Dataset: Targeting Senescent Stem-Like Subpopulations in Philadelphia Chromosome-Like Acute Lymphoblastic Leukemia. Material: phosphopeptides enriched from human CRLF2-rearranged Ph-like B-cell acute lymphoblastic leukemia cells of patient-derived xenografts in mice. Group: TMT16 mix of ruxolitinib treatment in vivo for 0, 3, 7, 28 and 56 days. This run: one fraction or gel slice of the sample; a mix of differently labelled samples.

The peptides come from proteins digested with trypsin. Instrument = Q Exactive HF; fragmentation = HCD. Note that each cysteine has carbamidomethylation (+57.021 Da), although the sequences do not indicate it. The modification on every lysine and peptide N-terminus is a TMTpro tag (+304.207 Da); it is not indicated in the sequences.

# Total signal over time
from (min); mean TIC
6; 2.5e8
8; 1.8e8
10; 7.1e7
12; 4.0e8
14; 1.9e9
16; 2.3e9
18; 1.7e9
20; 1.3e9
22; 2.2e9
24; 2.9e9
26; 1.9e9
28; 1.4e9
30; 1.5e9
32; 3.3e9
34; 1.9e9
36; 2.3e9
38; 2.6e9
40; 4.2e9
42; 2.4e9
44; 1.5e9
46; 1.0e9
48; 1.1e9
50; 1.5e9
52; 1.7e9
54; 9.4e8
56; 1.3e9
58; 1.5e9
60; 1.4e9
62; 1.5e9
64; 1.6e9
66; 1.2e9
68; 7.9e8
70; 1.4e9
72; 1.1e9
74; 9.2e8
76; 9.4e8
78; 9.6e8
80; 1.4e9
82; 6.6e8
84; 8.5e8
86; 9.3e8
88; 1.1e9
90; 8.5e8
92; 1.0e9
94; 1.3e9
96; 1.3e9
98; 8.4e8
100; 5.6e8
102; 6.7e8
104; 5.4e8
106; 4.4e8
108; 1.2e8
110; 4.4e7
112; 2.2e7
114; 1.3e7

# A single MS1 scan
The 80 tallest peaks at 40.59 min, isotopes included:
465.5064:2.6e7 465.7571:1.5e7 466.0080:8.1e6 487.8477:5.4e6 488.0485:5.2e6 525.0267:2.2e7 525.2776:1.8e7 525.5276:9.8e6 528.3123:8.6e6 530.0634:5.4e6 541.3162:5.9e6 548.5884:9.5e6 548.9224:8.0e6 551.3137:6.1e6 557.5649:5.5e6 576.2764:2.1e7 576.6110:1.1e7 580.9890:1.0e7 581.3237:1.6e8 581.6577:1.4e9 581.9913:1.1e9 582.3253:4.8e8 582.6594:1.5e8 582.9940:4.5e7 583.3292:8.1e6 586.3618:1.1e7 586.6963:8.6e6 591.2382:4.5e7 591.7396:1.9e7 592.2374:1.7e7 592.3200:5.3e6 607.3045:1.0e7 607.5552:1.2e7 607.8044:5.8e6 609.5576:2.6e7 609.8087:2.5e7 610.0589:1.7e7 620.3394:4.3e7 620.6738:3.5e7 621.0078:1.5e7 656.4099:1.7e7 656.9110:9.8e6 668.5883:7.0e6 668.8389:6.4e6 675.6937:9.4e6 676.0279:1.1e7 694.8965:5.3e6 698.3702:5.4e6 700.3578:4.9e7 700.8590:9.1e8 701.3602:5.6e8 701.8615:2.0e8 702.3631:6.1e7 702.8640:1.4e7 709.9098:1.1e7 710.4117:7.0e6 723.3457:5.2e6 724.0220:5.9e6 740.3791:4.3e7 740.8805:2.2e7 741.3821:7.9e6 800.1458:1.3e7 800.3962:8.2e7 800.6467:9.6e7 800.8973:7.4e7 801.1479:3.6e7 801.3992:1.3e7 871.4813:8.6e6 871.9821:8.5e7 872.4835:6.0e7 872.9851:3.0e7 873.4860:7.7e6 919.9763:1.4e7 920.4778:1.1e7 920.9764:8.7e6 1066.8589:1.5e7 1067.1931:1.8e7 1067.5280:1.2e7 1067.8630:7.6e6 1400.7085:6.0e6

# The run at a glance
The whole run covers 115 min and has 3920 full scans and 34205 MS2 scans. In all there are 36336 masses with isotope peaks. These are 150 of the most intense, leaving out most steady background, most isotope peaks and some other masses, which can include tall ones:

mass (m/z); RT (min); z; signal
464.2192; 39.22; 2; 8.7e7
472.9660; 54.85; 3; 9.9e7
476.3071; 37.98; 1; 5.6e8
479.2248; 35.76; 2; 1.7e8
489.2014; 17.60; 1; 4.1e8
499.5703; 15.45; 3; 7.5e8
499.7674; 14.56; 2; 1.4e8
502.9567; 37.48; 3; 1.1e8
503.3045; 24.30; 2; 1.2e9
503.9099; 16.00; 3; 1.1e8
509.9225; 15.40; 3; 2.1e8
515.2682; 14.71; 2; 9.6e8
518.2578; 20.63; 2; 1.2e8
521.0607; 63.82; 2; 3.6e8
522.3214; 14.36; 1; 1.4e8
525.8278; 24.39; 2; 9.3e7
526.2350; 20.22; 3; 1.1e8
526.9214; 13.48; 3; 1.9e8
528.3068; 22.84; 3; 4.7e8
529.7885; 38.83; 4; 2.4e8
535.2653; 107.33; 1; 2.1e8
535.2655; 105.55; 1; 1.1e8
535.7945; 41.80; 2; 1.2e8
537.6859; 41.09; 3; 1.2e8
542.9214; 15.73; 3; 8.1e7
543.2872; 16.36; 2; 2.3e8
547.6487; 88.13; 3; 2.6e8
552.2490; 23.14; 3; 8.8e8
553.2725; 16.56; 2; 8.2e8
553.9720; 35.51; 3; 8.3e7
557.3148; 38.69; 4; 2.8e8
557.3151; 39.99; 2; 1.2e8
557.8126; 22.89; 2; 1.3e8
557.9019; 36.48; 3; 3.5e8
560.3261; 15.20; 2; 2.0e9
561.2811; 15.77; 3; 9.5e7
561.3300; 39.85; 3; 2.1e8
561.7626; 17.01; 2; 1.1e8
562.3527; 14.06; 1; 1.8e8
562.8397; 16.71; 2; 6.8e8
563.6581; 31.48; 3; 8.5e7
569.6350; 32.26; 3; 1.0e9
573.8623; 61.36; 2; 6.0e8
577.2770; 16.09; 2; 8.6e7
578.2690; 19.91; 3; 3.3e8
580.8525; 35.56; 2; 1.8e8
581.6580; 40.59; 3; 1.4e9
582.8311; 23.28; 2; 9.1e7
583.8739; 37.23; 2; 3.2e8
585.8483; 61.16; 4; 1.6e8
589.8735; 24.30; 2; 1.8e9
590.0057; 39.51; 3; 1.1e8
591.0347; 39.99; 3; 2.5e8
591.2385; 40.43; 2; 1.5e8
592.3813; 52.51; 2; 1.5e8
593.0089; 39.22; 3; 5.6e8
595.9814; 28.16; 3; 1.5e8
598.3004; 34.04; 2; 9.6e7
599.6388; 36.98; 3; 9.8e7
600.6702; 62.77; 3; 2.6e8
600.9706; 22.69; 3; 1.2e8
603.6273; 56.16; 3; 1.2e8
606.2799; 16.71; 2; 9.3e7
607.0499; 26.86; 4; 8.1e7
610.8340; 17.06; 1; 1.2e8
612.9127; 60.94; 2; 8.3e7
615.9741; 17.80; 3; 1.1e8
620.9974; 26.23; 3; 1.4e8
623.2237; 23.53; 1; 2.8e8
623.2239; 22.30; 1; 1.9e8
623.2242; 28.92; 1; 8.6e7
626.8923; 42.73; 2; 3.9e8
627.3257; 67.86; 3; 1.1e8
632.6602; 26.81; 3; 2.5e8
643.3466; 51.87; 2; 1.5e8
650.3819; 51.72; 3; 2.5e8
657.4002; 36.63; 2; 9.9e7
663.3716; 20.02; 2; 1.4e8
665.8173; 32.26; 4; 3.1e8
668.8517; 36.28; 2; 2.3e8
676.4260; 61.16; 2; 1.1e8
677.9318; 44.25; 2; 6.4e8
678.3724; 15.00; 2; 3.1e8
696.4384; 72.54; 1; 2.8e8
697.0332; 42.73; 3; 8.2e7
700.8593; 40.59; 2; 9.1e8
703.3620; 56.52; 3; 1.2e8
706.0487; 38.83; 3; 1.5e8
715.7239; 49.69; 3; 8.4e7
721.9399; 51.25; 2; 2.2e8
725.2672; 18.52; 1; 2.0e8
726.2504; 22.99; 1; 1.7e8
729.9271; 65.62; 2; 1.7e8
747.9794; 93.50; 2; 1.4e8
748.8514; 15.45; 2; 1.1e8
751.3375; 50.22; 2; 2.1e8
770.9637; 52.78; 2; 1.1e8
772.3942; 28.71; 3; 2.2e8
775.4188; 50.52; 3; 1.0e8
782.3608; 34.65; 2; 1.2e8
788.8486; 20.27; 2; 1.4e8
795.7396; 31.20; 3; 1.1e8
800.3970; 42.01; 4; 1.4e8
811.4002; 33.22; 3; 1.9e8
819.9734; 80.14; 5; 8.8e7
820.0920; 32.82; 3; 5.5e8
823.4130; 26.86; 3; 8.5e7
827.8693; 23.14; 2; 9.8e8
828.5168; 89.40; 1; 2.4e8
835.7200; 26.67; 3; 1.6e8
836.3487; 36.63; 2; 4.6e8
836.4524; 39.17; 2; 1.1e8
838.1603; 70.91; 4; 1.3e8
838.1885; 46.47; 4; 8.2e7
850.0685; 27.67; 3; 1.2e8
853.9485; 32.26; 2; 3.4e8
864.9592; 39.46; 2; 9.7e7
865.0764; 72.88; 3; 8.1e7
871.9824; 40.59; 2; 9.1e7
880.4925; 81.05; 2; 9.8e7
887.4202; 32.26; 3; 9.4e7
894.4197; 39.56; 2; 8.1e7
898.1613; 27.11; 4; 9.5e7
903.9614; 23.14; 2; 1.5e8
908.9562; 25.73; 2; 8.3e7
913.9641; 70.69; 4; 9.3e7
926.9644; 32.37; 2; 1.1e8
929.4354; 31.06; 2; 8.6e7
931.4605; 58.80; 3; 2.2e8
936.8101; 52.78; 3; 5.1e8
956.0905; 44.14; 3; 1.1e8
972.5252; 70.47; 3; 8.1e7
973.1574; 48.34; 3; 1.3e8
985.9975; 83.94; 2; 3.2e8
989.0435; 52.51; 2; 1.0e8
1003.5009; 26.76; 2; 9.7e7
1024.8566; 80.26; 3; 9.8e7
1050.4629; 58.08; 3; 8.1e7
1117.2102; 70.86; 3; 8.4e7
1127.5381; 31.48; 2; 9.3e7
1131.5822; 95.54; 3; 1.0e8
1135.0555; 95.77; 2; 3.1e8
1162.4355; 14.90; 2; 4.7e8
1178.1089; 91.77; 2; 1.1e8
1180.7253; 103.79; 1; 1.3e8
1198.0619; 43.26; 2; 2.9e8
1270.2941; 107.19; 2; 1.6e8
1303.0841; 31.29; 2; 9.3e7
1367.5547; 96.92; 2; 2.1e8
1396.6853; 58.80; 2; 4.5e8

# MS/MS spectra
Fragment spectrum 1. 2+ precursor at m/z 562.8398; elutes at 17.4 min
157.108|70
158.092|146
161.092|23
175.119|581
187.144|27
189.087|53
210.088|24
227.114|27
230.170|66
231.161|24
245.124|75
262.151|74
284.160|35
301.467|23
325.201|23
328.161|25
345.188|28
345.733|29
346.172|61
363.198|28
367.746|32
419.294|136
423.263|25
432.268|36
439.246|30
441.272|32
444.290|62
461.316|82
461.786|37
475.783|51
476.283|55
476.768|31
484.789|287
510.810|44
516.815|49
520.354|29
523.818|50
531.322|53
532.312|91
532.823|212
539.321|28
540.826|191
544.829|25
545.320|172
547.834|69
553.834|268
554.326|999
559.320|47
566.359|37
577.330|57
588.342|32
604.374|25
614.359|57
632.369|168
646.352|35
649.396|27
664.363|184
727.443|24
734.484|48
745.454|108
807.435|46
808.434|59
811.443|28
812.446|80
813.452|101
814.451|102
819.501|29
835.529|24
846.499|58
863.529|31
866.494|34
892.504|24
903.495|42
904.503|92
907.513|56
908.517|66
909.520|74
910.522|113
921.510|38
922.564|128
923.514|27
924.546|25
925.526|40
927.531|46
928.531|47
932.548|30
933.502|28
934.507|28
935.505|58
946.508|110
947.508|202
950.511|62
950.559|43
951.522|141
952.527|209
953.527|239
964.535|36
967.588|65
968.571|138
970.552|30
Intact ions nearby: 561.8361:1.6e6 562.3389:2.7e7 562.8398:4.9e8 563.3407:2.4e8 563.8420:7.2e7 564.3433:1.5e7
Marked peaks:
175.119  y1 +R
262.151  y2 +S
363.198  y3 +T
476.283  y4 +I
577.330  y5 +T
664.363  y6 +S
461.316  b1 +R
649.396  b3 +ST
863.529  b5 +IT
432.268  b5++
950.559  b6 +S
475.783  b6++
157.108  y1-H2O
158.092  y1-NH3
245.124  y2-NH3
345.188  y3-H2O
346.172  y3-NH3
559.320  y5-H2O
646.352  y6-H2O
531.322  b2-NH3
632.369  b3-NH3
745.454  b4-NH3
846.499  b5-NH3
423.263  b5-H2O++
932.548  b6-H2O
520.354  a2
835.529  a5
922.564  a6
553.834  prec-H2O++
554.326  prec-NH3++
161.092  int ST-CO
189.087  int ST
Peptide: RSTITSR - 95%

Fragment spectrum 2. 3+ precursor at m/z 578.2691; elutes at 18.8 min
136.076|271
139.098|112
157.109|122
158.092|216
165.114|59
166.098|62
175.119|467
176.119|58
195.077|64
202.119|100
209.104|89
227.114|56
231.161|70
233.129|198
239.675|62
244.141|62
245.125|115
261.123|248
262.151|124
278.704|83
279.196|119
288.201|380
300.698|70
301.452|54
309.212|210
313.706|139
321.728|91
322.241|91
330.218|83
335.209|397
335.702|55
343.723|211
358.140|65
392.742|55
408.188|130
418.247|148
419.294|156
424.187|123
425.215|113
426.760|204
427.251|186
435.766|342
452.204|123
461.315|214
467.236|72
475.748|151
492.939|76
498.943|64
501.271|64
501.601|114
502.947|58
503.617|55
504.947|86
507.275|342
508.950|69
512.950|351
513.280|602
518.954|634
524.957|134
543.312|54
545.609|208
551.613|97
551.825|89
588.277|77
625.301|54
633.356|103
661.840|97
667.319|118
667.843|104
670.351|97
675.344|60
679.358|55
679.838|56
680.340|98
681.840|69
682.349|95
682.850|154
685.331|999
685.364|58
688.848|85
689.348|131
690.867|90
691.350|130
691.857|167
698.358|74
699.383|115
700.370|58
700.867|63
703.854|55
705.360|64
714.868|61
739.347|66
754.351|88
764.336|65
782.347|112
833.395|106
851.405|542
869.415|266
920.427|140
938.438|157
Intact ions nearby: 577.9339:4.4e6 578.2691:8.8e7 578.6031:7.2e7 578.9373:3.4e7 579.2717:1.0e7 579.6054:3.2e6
Marked peaks:
175.119  y1 +R
262.151  y2 +S
425.215  y3 +Y
588.277  y4 +Y
685.331  y5 +P
461.315  b1 +R
231.161  b1++
309.212  b2++ +R
157.109  y1-H2O
158.092  y1-NH3
244.141  y2-H2O
245.125  y2-NH3
408.188  y3-NH3
667.319  y5-H2O
754.351  y6-H3PO4
851.405  y7-H3PO4
300.698  b2-NH3++
343.723  b3-H3PO4++
475.748  b5-H3PO4++
545.609  prec-H3PO4+++
424.187  int PYY
136.076  immonium Y
Peptide: RRS[Phospho]PS[Phospho]PYYSR - 99%

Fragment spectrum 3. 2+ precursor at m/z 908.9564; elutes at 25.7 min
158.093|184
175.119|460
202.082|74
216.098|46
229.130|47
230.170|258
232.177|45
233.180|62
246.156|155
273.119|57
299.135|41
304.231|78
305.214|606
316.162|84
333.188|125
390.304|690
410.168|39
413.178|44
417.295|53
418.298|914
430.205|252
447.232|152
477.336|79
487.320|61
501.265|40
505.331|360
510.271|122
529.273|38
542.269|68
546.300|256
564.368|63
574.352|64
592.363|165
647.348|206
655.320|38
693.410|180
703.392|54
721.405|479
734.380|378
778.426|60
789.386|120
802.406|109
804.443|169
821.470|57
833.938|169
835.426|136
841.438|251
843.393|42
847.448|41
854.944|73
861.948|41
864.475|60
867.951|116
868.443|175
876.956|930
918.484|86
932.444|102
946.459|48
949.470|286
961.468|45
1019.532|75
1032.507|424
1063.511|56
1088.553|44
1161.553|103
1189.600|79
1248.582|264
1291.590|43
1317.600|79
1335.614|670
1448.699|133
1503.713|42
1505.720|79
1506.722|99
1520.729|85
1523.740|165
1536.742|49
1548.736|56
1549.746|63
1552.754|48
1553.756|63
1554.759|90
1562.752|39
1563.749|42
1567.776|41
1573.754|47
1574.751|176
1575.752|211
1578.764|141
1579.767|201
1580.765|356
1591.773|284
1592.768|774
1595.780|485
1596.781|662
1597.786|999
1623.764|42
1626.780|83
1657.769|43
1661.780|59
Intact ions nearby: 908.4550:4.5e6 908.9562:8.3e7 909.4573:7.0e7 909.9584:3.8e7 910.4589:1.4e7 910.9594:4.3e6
Marked peaks:
175.119  y1 +R
246.156  y2 +A
333.188  y3 +S
447.232  y4 +N
546.300  y5 +V
647.348  y6 +T
734.380  y7 +S
835.426  y8 +T
949.470  y9 +N
418.298  b1 +L
505.331  b2 +S
592.363  b3 +S
721.405  b4 +E
868.443  b5 +M[Oxidation]
158.093  y1-NH3
229.130  y2-NH3
316.162  y3-NH3
430.205  y4-NH3
529.273  y5-NH3
932.444  y9-NH3
1032.507  y10-CH4SO
1161.553  y11-CH4SO
1248.582  y12-CH4SO
1335.614  y13-CH4SO
487.320  b2-H2O
574.352  b3-H2O
703.392  b4-H2O
804.443  b5-CH4SO
918.484  b6-CH4SO
1019.532  b7-CH4SO
1553.756  b12-H2O
390.304  a1
477.336  a2
564.368  a3
693.410  a4
876.956  prec-CH4SO++
273.119  int NSA
305.214  cleaved tag
1554.759  b12-H2O 13C
Peptide: LSSEM[Oxidation]NTSTVNSAR - 99%

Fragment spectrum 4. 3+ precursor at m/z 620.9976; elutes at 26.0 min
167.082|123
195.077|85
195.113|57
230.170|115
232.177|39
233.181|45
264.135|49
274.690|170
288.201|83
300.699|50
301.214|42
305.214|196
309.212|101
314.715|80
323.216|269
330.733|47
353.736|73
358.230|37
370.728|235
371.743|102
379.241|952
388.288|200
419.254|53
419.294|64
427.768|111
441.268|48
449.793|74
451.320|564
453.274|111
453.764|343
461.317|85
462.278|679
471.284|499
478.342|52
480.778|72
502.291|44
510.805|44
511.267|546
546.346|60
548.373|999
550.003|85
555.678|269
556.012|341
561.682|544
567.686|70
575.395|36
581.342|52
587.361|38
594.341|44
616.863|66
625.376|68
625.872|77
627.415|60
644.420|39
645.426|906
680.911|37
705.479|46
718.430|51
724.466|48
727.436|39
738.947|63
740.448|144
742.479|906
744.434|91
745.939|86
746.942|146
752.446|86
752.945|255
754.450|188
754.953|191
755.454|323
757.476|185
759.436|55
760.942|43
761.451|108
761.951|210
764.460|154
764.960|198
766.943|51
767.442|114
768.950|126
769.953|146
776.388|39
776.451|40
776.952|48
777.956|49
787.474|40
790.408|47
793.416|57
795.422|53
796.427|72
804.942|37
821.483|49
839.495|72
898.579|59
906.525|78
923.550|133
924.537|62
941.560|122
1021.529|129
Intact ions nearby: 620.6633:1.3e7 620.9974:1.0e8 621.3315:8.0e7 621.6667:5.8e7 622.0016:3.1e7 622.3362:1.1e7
Marked peaks:
451.320  y1 +K
548.373  y2 +P
274.690  y2++
645.426  y3 +P
323.216  y3++
742.479  y4 +P
371.743  y4++
461.317  b1 +R
309.212  b2++ +R
627.415  y3-H2O
724.466  y4-H2O
300.699  b2-NH3++
757.476  b4-H3PO4
379.241  b4-H3PO4++
427.768  b5-H3PO4++
1021.529  b6-H3PO4
511.267  b6-H3PO4++
305.214  cleaved tag
Peptide: RRAS[Phospho]PS[Phospho]PPPK - 99%

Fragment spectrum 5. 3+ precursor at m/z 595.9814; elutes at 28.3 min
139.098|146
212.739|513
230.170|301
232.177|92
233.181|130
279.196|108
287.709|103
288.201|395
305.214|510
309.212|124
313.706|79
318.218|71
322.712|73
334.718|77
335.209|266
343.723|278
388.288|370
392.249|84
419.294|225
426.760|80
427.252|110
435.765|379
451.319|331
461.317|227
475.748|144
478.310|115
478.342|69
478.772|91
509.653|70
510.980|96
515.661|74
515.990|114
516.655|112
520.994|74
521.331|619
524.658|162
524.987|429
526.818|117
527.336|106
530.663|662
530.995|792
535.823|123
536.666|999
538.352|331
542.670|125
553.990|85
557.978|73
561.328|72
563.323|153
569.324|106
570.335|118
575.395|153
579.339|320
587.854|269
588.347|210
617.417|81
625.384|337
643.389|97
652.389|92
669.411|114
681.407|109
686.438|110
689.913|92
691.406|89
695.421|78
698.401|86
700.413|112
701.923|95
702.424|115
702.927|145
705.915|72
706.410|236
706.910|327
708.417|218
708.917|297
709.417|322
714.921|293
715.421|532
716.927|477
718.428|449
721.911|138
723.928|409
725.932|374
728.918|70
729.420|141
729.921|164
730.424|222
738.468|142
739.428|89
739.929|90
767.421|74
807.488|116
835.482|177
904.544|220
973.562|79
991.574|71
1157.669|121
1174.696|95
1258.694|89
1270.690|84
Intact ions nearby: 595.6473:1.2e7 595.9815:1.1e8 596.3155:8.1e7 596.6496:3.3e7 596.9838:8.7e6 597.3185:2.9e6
Marked peaks:
451.319  y1 +K
538.352  y2 +S
625.384  y3 +S
738.468  y4 +L
461.317  b1 +R
617.417  b2 +R
309.212  b2++
521.331  y2-NH3
807.488  y5-H3PO4
904.544  y6-H3PO4
686.438  b3-H3PO4
343.723  b3-H3PO4++
392.249  b4-H3PO4++
475.748  b5-H3PO4++
563.323  prec-H3PO4+++
305.214  cleaved tag
Peptide: RRS[Phospho]PS[Phospho]LSSK - 99%

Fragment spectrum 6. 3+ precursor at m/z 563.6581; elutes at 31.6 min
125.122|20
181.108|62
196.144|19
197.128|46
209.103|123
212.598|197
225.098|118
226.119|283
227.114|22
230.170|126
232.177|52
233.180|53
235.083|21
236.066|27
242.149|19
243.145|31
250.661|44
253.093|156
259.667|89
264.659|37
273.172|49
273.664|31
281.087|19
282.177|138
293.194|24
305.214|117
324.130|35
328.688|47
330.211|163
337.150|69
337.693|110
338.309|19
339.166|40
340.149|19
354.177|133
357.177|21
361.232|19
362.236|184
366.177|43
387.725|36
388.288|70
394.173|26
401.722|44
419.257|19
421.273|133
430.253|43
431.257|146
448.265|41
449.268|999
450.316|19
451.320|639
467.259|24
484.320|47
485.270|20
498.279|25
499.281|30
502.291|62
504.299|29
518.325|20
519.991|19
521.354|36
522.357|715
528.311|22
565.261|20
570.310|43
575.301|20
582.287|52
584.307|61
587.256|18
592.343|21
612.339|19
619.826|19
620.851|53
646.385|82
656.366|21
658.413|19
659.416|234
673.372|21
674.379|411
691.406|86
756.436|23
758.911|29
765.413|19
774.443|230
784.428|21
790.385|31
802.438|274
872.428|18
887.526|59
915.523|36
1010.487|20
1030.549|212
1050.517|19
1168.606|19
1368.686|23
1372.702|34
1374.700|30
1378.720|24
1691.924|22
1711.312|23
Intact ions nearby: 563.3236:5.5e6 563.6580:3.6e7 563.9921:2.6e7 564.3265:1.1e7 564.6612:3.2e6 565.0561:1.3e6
Marked peaks:
451.320  y1 +K
522.357  y2 +A
659.416  y3 +H
330.211  y3++
774.443  y4 +D
387.725  y4++
887.526  y5 +I
620.851  y8++ +PQQ
362.236  b1 +G
449.268  b2 +S
674.379  b4 +PQ
802.438  b5 +Q
915.523  b6 +I
1030.549  b7 +D
584.307  b8++ +H
619.826  b9++ +A
756.436  y4-H2O
612.339  y8-NH3++
431.257  b2-H2O
528.311  b3-H2O
656.366  b4-H2O
784.428  b5-H2O
575.301  b8-H2O++
421.273  a2
518.325  a3
646.385  a4
181.108  int HA-CO
209.103  int HA
225.098  int DH-CO
226.119  int PQ
242.149  int QI
253.093  int DH
324.130  int DHA
354.177  int PQQ
357.177  int QID
366.177  int IDH
467.259  int PQQI
582.287  int PQQID
305.214  cleaved tag
Peptide: GSPQQIDHAK - 99%

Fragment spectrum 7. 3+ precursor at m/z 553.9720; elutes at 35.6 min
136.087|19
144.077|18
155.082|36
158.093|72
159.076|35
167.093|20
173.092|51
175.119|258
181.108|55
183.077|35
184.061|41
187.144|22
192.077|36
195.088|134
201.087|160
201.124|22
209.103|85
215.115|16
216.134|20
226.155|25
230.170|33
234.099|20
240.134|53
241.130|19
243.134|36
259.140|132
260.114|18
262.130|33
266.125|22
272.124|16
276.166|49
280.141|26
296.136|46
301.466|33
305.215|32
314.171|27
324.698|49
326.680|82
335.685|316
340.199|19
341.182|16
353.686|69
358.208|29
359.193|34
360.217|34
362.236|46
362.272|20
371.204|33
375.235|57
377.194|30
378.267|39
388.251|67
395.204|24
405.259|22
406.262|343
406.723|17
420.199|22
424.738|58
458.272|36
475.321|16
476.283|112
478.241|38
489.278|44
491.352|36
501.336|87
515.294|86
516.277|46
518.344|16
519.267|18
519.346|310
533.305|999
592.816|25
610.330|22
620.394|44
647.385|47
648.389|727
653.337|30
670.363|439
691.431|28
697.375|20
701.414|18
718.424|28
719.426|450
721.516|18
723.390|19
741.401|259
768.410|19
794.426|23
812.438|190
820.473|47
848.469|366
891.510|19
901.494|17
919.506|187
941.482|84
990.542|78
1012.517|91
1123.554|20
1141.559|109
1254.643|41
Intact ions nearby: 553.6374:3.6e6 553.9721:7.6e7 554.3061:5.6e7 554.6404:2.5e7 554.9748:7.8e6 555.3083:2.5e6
Marked peaks:
175.119  y1 +R
276.166  y2 +T
375.235  y3 +V
476.283  y4 +T
533.305  y5 +G
670.363  y6 +H
335.685  y6++
741.401  y7 +A
371.204  y7++
812.438  y8 +A
406.723  y8++
941.482  y9 +E
1012.517  y10 +A
1141.559  y11 +E
1254.643  y12 +I
406.262  b1 +T
519.346  b2 +I
648.389  b3 +E
719.426  b4 +A
848.469  b5 +E
919.506  b6 +A
990.542  b7 +A
592.816  b9++ +HG
158.093  y1-NH3
259.140  y2-NH3
358.208  y3-NH3
458.272  y4-H2O
515.294  y5-H2O
516.277  y5-NH3
653.337  y6-NH3
326.680  y6-H2O++
723.390  y7-H2O
794.426  y8-H2O
1123.554  y11-H2O
501.336  b2-H2O
701.414  b4-H2O
901.494  b6-H2O
378.267  a1
491.352  a2
620.394  a3
691.431  a4
820.473  a5
891.510  a6
159.076  int GT
167.093  int HG-CO
173.092  int EA-CO
181.108  int AH-CO
183.077  int EA-H2O
195.088  int HG
201.087  int EA
201.124  int TV
209.103  int AH
243.134  int IE
266.125  int AHG
272.124  int AEA
280.141  int AAH
296.136  int HGT
314.171  int IEA
359.193  int GTVT
395.204  int HGTV
305.215  cleaved tag
Peptide: TIEAEAAHGTVTR - 99%

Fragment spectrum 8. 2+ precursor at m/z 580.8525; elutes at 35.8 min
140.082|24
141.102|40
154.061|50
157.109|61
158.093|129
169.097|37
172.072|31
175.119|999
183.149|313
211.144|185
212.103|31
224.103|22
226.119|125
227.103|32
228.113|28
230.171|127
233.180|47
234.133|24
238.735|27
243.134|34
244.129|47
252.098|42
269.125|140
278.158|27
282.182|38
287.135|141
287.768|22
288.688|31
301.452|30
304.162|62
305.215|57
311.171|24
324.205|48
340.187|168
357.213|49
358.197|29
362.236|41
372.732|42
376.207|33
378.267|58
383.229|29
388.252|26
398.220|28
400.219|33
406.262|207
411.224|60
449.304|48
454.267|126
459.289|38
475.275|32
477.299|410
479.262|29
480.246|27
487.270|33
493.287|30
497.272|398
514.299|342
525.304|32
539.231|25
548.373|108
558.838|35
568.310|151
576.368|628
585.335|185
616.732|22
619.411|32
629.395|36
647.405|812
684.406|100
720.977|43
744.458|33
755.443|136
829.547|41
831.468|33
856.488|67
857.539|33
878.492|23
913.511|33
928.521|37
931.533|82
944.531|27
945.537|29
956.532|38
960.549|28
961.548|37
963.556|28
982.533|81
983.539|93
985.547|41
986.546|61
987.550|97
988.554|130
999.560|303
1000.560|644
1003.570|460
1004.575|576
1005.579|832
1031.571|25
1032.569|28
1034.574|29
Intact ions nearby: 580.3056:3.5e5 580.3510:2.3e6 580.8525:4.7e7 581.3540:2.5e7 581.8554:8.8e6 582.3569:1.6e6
Marked peaks:
175.119  y1 +R
304.162  y2 +E
514.299  y4 +PI
585.335  y5 +A
684.406  y6 +V
755.443  y7 +A
406.262  b1 +T
477.299  b2 +A
576.368  b3 +V
647.405  b4 +A
744.458  b5 +P
857.539  b6 +I
157.109  y1-H2O
158.093  y1-NH3
287.135  y2-NH3
400.219  y3-NH3
497.272  y4-NH3
568.310  y5-NH3
459.289  b2-H2O
629.395  b4-H2O
378.267  a1
449.304  a2
548.373  a3
619.411  a4
829.547  a6
141.102  int AP-CO
169.097  int AP
183.149  int PI-CO
211.144  int PI
243.134  int IE
282.182  int API
340.187  int PIE
411.224  int APIE
305.215  cleaved tag
Peptide: TAVAPIER - 99%

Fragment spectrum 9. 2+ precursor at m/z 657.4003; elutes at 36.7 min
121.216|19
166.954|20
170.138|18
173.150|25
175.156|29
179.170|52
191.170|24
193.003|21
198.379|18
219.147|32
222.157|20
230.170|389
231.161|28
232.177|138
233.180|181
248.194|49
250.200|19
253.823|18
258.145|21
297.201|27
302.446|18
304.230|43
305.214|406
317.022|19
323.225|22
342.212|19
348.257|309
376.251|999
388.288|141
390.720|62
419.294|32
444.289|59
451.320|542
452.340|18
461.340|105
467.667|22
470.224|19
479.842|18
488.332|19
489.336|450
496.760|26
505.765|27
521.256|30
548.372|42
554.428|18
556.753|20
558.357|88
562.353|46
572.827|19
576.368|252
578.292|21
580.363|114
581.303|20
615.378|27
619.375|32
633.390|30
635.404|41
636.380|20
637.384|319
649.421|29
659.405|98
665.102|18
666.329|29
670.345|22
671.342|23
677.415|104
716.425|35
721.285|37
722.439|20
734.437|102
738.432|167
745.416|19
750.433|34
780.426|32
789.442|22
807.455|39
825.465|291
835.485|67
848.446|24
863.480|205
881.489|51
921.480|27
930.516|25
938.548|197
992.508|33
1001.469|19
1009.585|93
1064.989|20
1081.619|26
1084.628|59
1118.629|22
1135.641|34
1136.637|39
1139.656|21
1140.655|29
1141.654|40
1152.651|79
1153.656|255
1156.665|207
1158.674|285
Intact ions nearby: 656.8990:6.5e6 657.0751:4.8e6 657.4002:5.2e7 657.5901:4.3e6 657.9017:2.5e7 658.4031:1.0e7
Marked peaks:
451.320  y1 +K
580.363  y2 +E
637.384  y3 +G
738.432  y4 +T
825.465  y5 +S
938.548  y6 +L
376.251  b1 +A
489.336  b2 +L
576.368  b3 +S
677.415  b4 +T
734.437  b5 +G
863.480  b6 +E
562.353  y2-H2O
619.375  y3-H2O
807.455  y5-H2O
558.357  b3-H2O
659.405  b4-H2O
716.425  b5-H2O
348.257  a1
461.340  a2
548.372  a3
649.421  a4
835.485  a6
305.214  cleaved tag
Peptide: ALSTGEK - 99%

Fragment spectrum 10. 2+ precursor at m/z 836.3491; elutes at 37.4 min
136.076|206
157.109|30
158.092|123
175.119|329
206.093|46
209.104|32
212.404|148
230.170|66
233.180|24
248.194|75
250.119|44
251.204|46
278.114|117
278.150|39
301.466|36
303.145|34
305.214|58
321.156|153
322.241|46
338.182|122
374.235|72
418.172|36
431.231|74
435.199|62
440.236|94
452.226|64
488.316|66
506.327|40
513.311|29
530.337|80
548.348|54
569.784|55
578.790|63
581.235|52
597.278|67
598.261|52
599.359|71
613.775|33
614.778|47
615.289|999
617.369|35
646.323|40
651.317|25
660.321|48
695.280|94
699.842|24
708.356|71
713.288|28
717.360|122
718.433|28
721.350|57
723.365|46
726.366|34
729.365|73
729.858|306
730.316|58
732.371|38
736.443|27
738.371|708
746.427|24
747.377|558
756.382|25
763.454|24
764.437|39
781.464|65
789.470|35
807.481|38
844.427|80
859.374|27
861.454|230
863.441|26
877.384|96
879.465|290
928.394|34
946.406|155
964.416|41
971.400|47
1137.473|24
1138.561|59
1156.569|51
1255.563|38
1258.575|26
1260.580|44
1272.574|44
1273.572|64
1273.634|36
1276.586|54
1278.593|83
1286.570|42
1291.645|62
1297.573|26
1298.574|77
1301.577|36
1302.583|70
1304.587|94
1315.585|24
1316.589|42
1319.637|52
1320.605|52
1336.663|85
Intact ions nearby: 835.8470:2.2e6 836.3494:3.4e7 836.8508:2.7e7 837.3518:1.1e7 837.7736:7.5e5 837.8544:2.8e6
Marked peaks:
175.119  y1 +R
338.182  y2 +Y
452.226  y3 +N
615.289  y4 +Y
730.316  y5 +D
877.384  y6 +F
157.109  y1-H2O
158.092  y1-NH3
321.156  y2-NH3
435.199  y3-NH3
597.278  y4-H2O
598.261  y4-NH3
713.288  y5-NH3
859.374  y6-H2O
946.406  y7-H3PO4
530.337  b2-H3PO4
136.076  immonium Y
305.214  cleaved tag
Peptide: S[Phospho]RS[Phospho]FDYNYR - 99%

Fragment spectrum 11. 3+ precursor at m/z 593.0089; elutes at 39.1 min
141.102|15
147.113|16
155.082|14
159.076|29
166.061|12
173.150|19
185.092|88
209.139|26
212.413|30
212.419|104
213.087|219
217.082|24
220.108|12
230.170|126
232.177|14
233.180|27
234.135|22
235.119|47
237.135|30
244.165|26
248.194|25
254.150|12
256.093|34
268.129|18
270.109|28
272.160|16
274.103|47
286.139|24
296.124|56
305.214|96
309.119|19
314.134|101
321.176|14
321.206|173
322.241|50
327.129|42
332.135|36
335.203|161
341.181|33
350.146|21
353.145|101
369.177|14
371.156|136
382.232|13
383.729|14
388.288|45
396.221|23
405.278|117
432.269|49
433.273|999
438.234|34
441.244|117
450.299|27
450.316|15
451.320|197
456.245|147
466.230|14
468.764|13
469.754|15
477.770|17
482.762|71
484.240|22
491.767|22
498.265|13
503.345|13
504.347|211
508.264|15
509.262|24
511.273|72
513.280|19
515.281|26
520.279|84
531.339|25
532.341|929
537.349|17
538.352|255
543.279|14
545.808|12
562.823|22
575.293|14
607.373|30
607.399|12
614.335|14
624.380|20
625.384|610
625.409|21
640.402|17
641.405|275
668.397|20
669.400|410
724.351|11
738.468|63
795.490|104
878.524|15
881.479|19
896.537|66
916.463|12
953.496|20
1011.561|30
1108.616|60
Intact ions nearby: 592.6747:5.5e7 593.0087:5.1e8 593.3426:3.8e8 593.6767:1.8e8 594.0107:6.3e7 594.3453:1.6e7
Marked peaks:
451.320  y1 +K
538.352  y2 +S
625.384  y3 +S
738.468  y4 +I
795.490  y5 +G
896.537  y6 +T
1011.561  y7 +D
1108.616  y8 +P
433.273  b1 +Q
532.341  b2 +V
669.400  b3 +H
335.203  b3++
383.729  b4++ +P
881.479  b5 +D
441.244  b5++
491.767  b6++ +T
520.279  b7++ +G
607.373  y3-H2O
878.524  y6-H2O
545.808  y8-H2O++
614.335  y9-H2O++
482.762  b6-H2O++
511.273  b7-H2O++
405.278  a1
504.347  a2
641.405  a3
159.076  int TG
185.092  int PD-CO
209.139  int VH-CO
213.087  int PD
217.082  int DT
235.119  int HP
237.135  int VH
254.150  int TGI-H2O
256.093  int DTG-H2O
272.160  int TGI
274.103  int DTG
296.124  int PDT-H2O
314.134  int PDT
350.146  int HPD
371.156  int PDTG
484.240  int PDTGI
305.214  cleaved tag
Peptide: QVHPDTGISSK - 99%

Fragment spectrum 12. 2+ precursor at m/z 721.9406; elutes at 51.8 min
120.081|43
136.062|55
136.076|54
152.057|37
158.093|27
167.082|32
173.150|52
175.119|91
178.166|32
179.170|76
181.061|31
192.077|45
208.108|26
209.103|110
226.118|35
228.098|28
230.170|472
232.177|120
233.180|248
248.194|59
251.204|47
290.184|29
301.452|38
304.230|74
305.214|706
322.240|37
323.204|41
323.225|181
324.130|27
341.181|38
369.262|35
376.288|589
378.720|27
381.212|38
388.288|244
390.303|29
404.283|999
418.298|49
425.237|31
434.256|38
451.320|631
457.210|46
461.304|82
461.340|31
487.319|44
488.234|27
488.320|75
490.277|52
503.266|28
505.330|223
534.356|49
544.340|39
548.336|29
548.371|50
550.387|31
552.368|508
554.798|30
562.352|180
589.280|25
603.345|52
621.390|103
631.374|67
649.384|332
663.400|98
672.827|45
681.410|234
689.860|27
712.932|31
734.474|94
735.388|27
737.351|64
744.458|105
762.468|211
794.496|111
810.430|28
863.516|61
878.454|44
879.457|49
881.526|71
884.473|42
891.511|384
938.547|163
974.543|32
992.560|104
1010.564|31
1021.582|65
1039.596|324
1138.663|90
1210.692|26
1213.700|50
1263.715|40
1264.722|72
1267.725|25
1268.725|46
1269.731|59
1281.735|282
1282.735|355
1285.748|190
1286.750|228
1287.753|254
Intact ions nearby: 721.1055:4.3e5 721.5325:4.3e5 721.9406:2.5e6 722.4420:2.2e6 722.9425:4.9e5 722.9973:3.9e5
Marked peaks:
451.320  y1 +K
552.368  y2 +T
681.410  y3 +E
794.496  y4 +L
1039.596  y7 +SGT
404.283  b1 +V
548.336  b3 +SG
649.384  b4 +T
762.468  b5 +L
891.511  b6 +E
992.560  b7 +T
534.356  y2-H2O
663.400  y3-H2O
1021.582  y7-H2O
631.374  b4-H2O
744.458  b5-H2O
974.543  b7-H2O
376.288  a1
621.390  a4
734.474  a5
863.516  a6
712.932  prec-H2O++
305.214  cleaved tag
Peptide: VSGTLETK - 98%

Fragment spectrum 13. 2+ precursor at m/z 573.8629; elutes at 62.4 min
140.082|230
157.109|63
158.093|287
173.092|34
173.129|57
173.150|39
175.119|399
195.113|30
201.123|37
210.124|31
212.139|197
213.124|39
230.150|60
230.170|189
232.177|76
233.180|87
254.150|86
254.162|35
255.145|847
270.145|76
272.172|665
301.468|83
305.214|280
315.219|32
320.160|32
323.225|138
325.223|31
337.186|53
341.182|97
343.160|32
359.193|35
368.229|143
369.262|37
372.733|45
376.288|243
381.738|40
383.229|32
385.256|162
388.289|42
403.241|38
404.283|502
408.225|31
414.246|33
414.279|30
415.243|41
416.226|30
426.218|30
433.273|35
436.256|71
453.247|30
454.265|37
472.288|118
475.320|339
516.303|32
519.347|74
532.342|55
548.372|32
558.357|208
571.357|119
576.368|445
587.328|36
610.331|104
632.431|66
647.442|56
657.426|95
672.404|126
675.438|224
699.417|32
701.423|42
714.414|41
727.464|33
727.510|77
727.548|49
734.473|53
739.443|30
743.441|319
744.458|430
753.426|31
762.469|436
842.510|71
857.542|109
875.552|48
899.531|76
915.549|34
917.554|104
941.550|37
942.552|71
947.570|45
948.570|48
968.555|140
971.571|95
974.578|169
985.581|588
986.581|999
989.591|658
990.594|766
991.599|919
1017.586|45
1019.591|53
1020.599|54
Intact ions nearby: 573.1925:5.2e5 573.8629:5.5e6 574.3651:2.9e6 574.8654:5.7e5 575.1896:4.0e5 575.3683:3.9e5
Marked peaks:
175.119  y1 +R
272.172  y2 +P
385.256  y3 +L
472.288  y4 +S
571.357  y5 +V
672.404  y6 +T
743.441  y7 +A
404.283  b1 +V
475.320  b2 +A
576.368  b3 +T
675.438  b4 +V
762.469  b5 +S
875.552  b6 +L
157.109  y1-H2O
158.093  y1-NH3
254.162  y2-H2O
255.145  y2-NH3
368.229  y3-NH3
558.357  b3-H2O
657.426  b4-H2O
744.458  b5-H2O
857.542  b6-H2O
376.288  a1
548.372  a3
647.442  a4
734.473  a5
173.092  int AT
173.129  int TV-CO
201.123  int TV
359.193  int ATVS
305.214  cleaved tag
Peptide: VATVSLPR - 99%

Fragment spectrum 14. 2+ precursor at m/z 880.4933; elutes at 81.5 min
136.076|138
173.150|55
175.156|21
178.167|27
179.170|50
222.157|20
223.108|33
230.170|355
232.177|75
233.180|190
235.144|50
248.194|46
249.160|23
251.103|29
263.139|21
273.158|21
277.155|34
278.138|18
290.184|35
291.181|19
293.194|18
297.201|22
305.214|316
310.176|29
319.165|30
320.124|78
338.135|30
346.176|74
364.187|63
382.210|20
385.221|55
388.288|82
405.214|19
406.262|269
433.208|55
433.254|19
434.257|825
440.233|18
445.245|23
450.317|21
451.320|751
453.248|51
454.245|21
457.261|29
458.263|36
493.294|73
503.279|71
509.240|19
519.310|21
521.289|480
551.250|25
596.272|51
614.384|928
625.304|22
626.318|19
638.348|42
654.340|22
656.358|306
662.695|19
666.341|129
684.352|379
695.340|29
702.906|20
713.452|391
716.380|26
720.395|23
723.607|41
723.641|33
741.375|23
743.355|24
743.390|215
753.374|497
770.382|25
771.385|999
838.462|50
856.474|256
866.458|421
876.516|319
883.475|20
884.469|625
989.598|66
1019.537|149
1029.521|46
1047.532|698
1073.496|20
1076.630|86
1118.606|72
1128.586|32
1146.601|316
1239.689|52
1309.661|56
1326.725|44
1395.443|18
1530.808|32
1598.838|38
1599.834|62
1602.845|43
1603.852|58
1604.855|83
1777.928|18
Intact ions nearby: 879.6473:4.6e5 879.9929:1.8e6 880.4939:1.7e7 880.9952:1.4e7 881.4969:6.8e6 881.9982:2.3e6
Marked peaks:
451.320  y1 +K
614.384  y2 +Y
713.452  y3 +V
876.516  y4 +Y
989.598  y5 +I
1076.630  y6 +S
1239.689  y7 +Y
1326.725  y8 +S
434.257  b1 +E
521.289  b2 +S
684.352  b3 +Y
771.385  b4 +S
884.469  b5 +I
1047.532  b6 +Y
1146.601  b7 +V
1309.661  b8 +Y
503.279  b2-H2O
666.341  b3-H2O
753.374  b4-H2O
866.458  b5-H2O
1029.521  b6-H2O
1128.586  b7-H2O
406.262  a1
493.294  a2
656.358  a3
743.390  a4
856.474  a5
1019.537  a6
1118.606  a7
223.108  int SY-CO
235.144  int YV-CO
249.160  int IY-CO
251.103  int SY
263.139  int YV
277.155  int IY
320.124  int SYS-H2O
338.135  int SYS
346.176  int YSI-H2O
364.187  int YSI
136.076  immonium Y
305.214  cleaved tag
Peptide: ESYSIYVYK - 99%

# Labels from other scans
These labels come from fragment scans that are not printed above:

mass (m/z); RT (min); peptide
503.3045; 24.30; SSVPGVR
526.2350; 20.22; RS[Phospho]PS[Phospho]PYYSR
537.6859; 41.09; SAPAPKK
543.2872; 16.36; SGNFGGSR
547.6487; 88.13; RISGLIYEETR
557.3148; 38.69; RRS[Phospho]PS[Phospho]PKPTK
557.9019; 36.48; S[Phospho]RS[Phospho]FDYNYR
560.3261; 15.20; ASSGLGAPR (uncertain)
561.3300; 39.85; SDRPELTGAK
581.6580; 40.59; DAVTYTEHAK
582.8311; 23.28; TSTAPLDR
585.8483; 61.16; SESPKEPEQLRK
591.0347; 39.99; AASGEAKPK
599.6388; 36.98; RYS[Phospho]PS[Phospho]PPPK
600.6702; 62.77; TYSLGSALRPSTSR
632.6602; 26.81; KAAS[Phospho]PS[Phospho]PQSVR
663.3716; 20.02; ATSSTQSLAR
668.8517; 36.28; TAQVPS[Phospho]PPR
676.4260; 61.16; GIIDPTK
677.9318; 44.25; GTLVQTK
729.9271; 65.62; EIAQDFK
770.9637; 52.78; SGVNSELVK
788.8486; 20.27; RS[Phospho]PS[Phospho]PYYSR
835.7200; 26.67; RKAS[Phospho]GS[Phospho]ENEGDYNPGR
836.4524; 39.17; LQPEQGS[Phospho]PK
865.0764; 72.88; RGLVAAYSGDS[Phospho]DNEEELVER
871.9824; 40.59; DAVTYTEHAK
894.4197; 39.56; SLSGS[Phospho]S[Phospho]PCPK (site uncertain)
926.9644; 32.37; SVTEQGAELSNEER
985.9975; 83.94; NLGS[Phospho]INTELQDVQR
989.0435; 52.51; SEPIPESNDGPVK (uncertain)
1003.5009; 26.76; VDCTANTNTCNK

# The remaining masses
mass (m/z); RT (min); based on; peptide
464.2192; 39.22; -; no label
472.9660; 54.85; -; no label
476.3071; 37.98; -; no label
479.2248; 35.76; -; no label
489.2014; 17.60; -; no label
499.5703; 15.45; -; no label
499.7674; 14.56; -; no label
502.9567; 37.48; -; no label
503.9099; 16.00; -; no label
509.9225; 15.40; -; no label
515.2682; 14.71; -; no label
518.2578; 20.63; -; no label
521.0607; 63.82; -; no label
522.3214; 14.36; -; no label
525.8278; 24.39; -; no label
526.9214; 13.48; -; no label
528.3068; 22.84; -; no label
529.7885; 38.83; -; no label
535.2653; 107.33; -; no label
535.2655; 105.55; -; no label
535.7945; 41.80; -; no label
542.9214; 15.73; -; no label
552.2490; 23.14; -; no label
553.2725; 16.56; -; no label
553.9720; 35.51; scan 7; TIEAEAAHGTVTR
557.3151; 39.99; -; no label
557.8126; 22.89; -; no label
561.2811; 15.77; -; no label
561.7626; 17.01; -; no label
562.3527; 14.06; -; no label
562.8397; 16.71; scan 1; RSTITSR
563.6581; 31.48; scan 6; GSPQQIDHAK
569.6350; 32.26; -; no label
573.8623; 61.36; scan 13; VATVSLPR
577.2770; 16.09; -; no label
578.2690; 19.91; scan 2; RRS[Phospho]PS[Phospho]PYYSR
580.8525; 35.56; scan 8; TAVAPIER
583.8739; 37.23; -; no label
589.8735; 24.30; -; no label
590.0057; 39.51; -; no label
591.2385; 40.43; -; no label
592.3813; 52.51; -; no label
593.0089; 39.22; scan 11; QVHPDTGISSK
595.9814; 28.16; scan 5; RRS[Phospho]PS[Phospho]LSSK
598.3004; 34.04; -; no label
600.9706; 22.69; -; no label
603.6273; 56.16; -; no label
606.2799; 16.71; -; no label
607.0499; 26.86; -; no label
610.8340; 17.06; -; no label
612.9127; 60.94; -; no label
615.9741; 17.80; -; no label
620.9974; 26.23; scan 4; RRAS[Phospho]PS[Phospho]PPPK
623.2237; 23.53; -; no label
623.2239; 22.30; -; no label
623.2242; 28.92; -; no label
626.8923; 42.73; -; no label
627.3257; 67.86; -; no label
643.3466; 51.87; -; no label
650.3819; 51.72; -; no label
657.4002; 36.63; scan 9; ALSTGEK
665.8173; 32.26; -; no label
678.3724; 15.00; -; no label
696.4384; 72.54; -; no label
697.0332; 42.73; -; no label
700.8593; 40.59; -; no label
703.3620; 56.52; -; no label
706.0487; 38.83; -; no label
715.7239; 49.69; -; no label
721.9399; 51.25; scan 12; VSGTLETK
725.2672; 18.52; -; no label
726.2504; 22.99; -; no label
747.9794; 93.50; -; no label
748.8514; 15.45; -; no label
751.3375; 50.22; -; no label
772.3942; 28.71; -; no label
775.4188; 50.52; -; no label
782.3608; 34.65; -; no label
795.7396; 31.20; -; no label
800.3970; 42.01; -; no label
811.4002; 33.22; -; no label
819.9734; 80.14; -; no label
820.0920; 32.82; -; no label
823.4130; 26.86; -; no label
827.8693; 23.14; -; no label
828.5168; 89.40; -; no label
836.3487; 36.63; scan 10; S[Phospho]RS[Phospho]FDYNYR
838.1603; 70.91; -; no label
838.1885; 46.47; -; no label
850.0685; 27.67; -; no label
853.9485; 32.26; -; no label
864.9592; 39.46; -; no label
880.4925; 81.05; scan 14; ESYSIYVYK
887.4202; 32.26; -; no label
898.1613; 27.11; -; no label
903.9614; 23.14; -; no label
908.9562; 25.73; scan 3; LSSEM[Oxidation]NTSTVNSAR
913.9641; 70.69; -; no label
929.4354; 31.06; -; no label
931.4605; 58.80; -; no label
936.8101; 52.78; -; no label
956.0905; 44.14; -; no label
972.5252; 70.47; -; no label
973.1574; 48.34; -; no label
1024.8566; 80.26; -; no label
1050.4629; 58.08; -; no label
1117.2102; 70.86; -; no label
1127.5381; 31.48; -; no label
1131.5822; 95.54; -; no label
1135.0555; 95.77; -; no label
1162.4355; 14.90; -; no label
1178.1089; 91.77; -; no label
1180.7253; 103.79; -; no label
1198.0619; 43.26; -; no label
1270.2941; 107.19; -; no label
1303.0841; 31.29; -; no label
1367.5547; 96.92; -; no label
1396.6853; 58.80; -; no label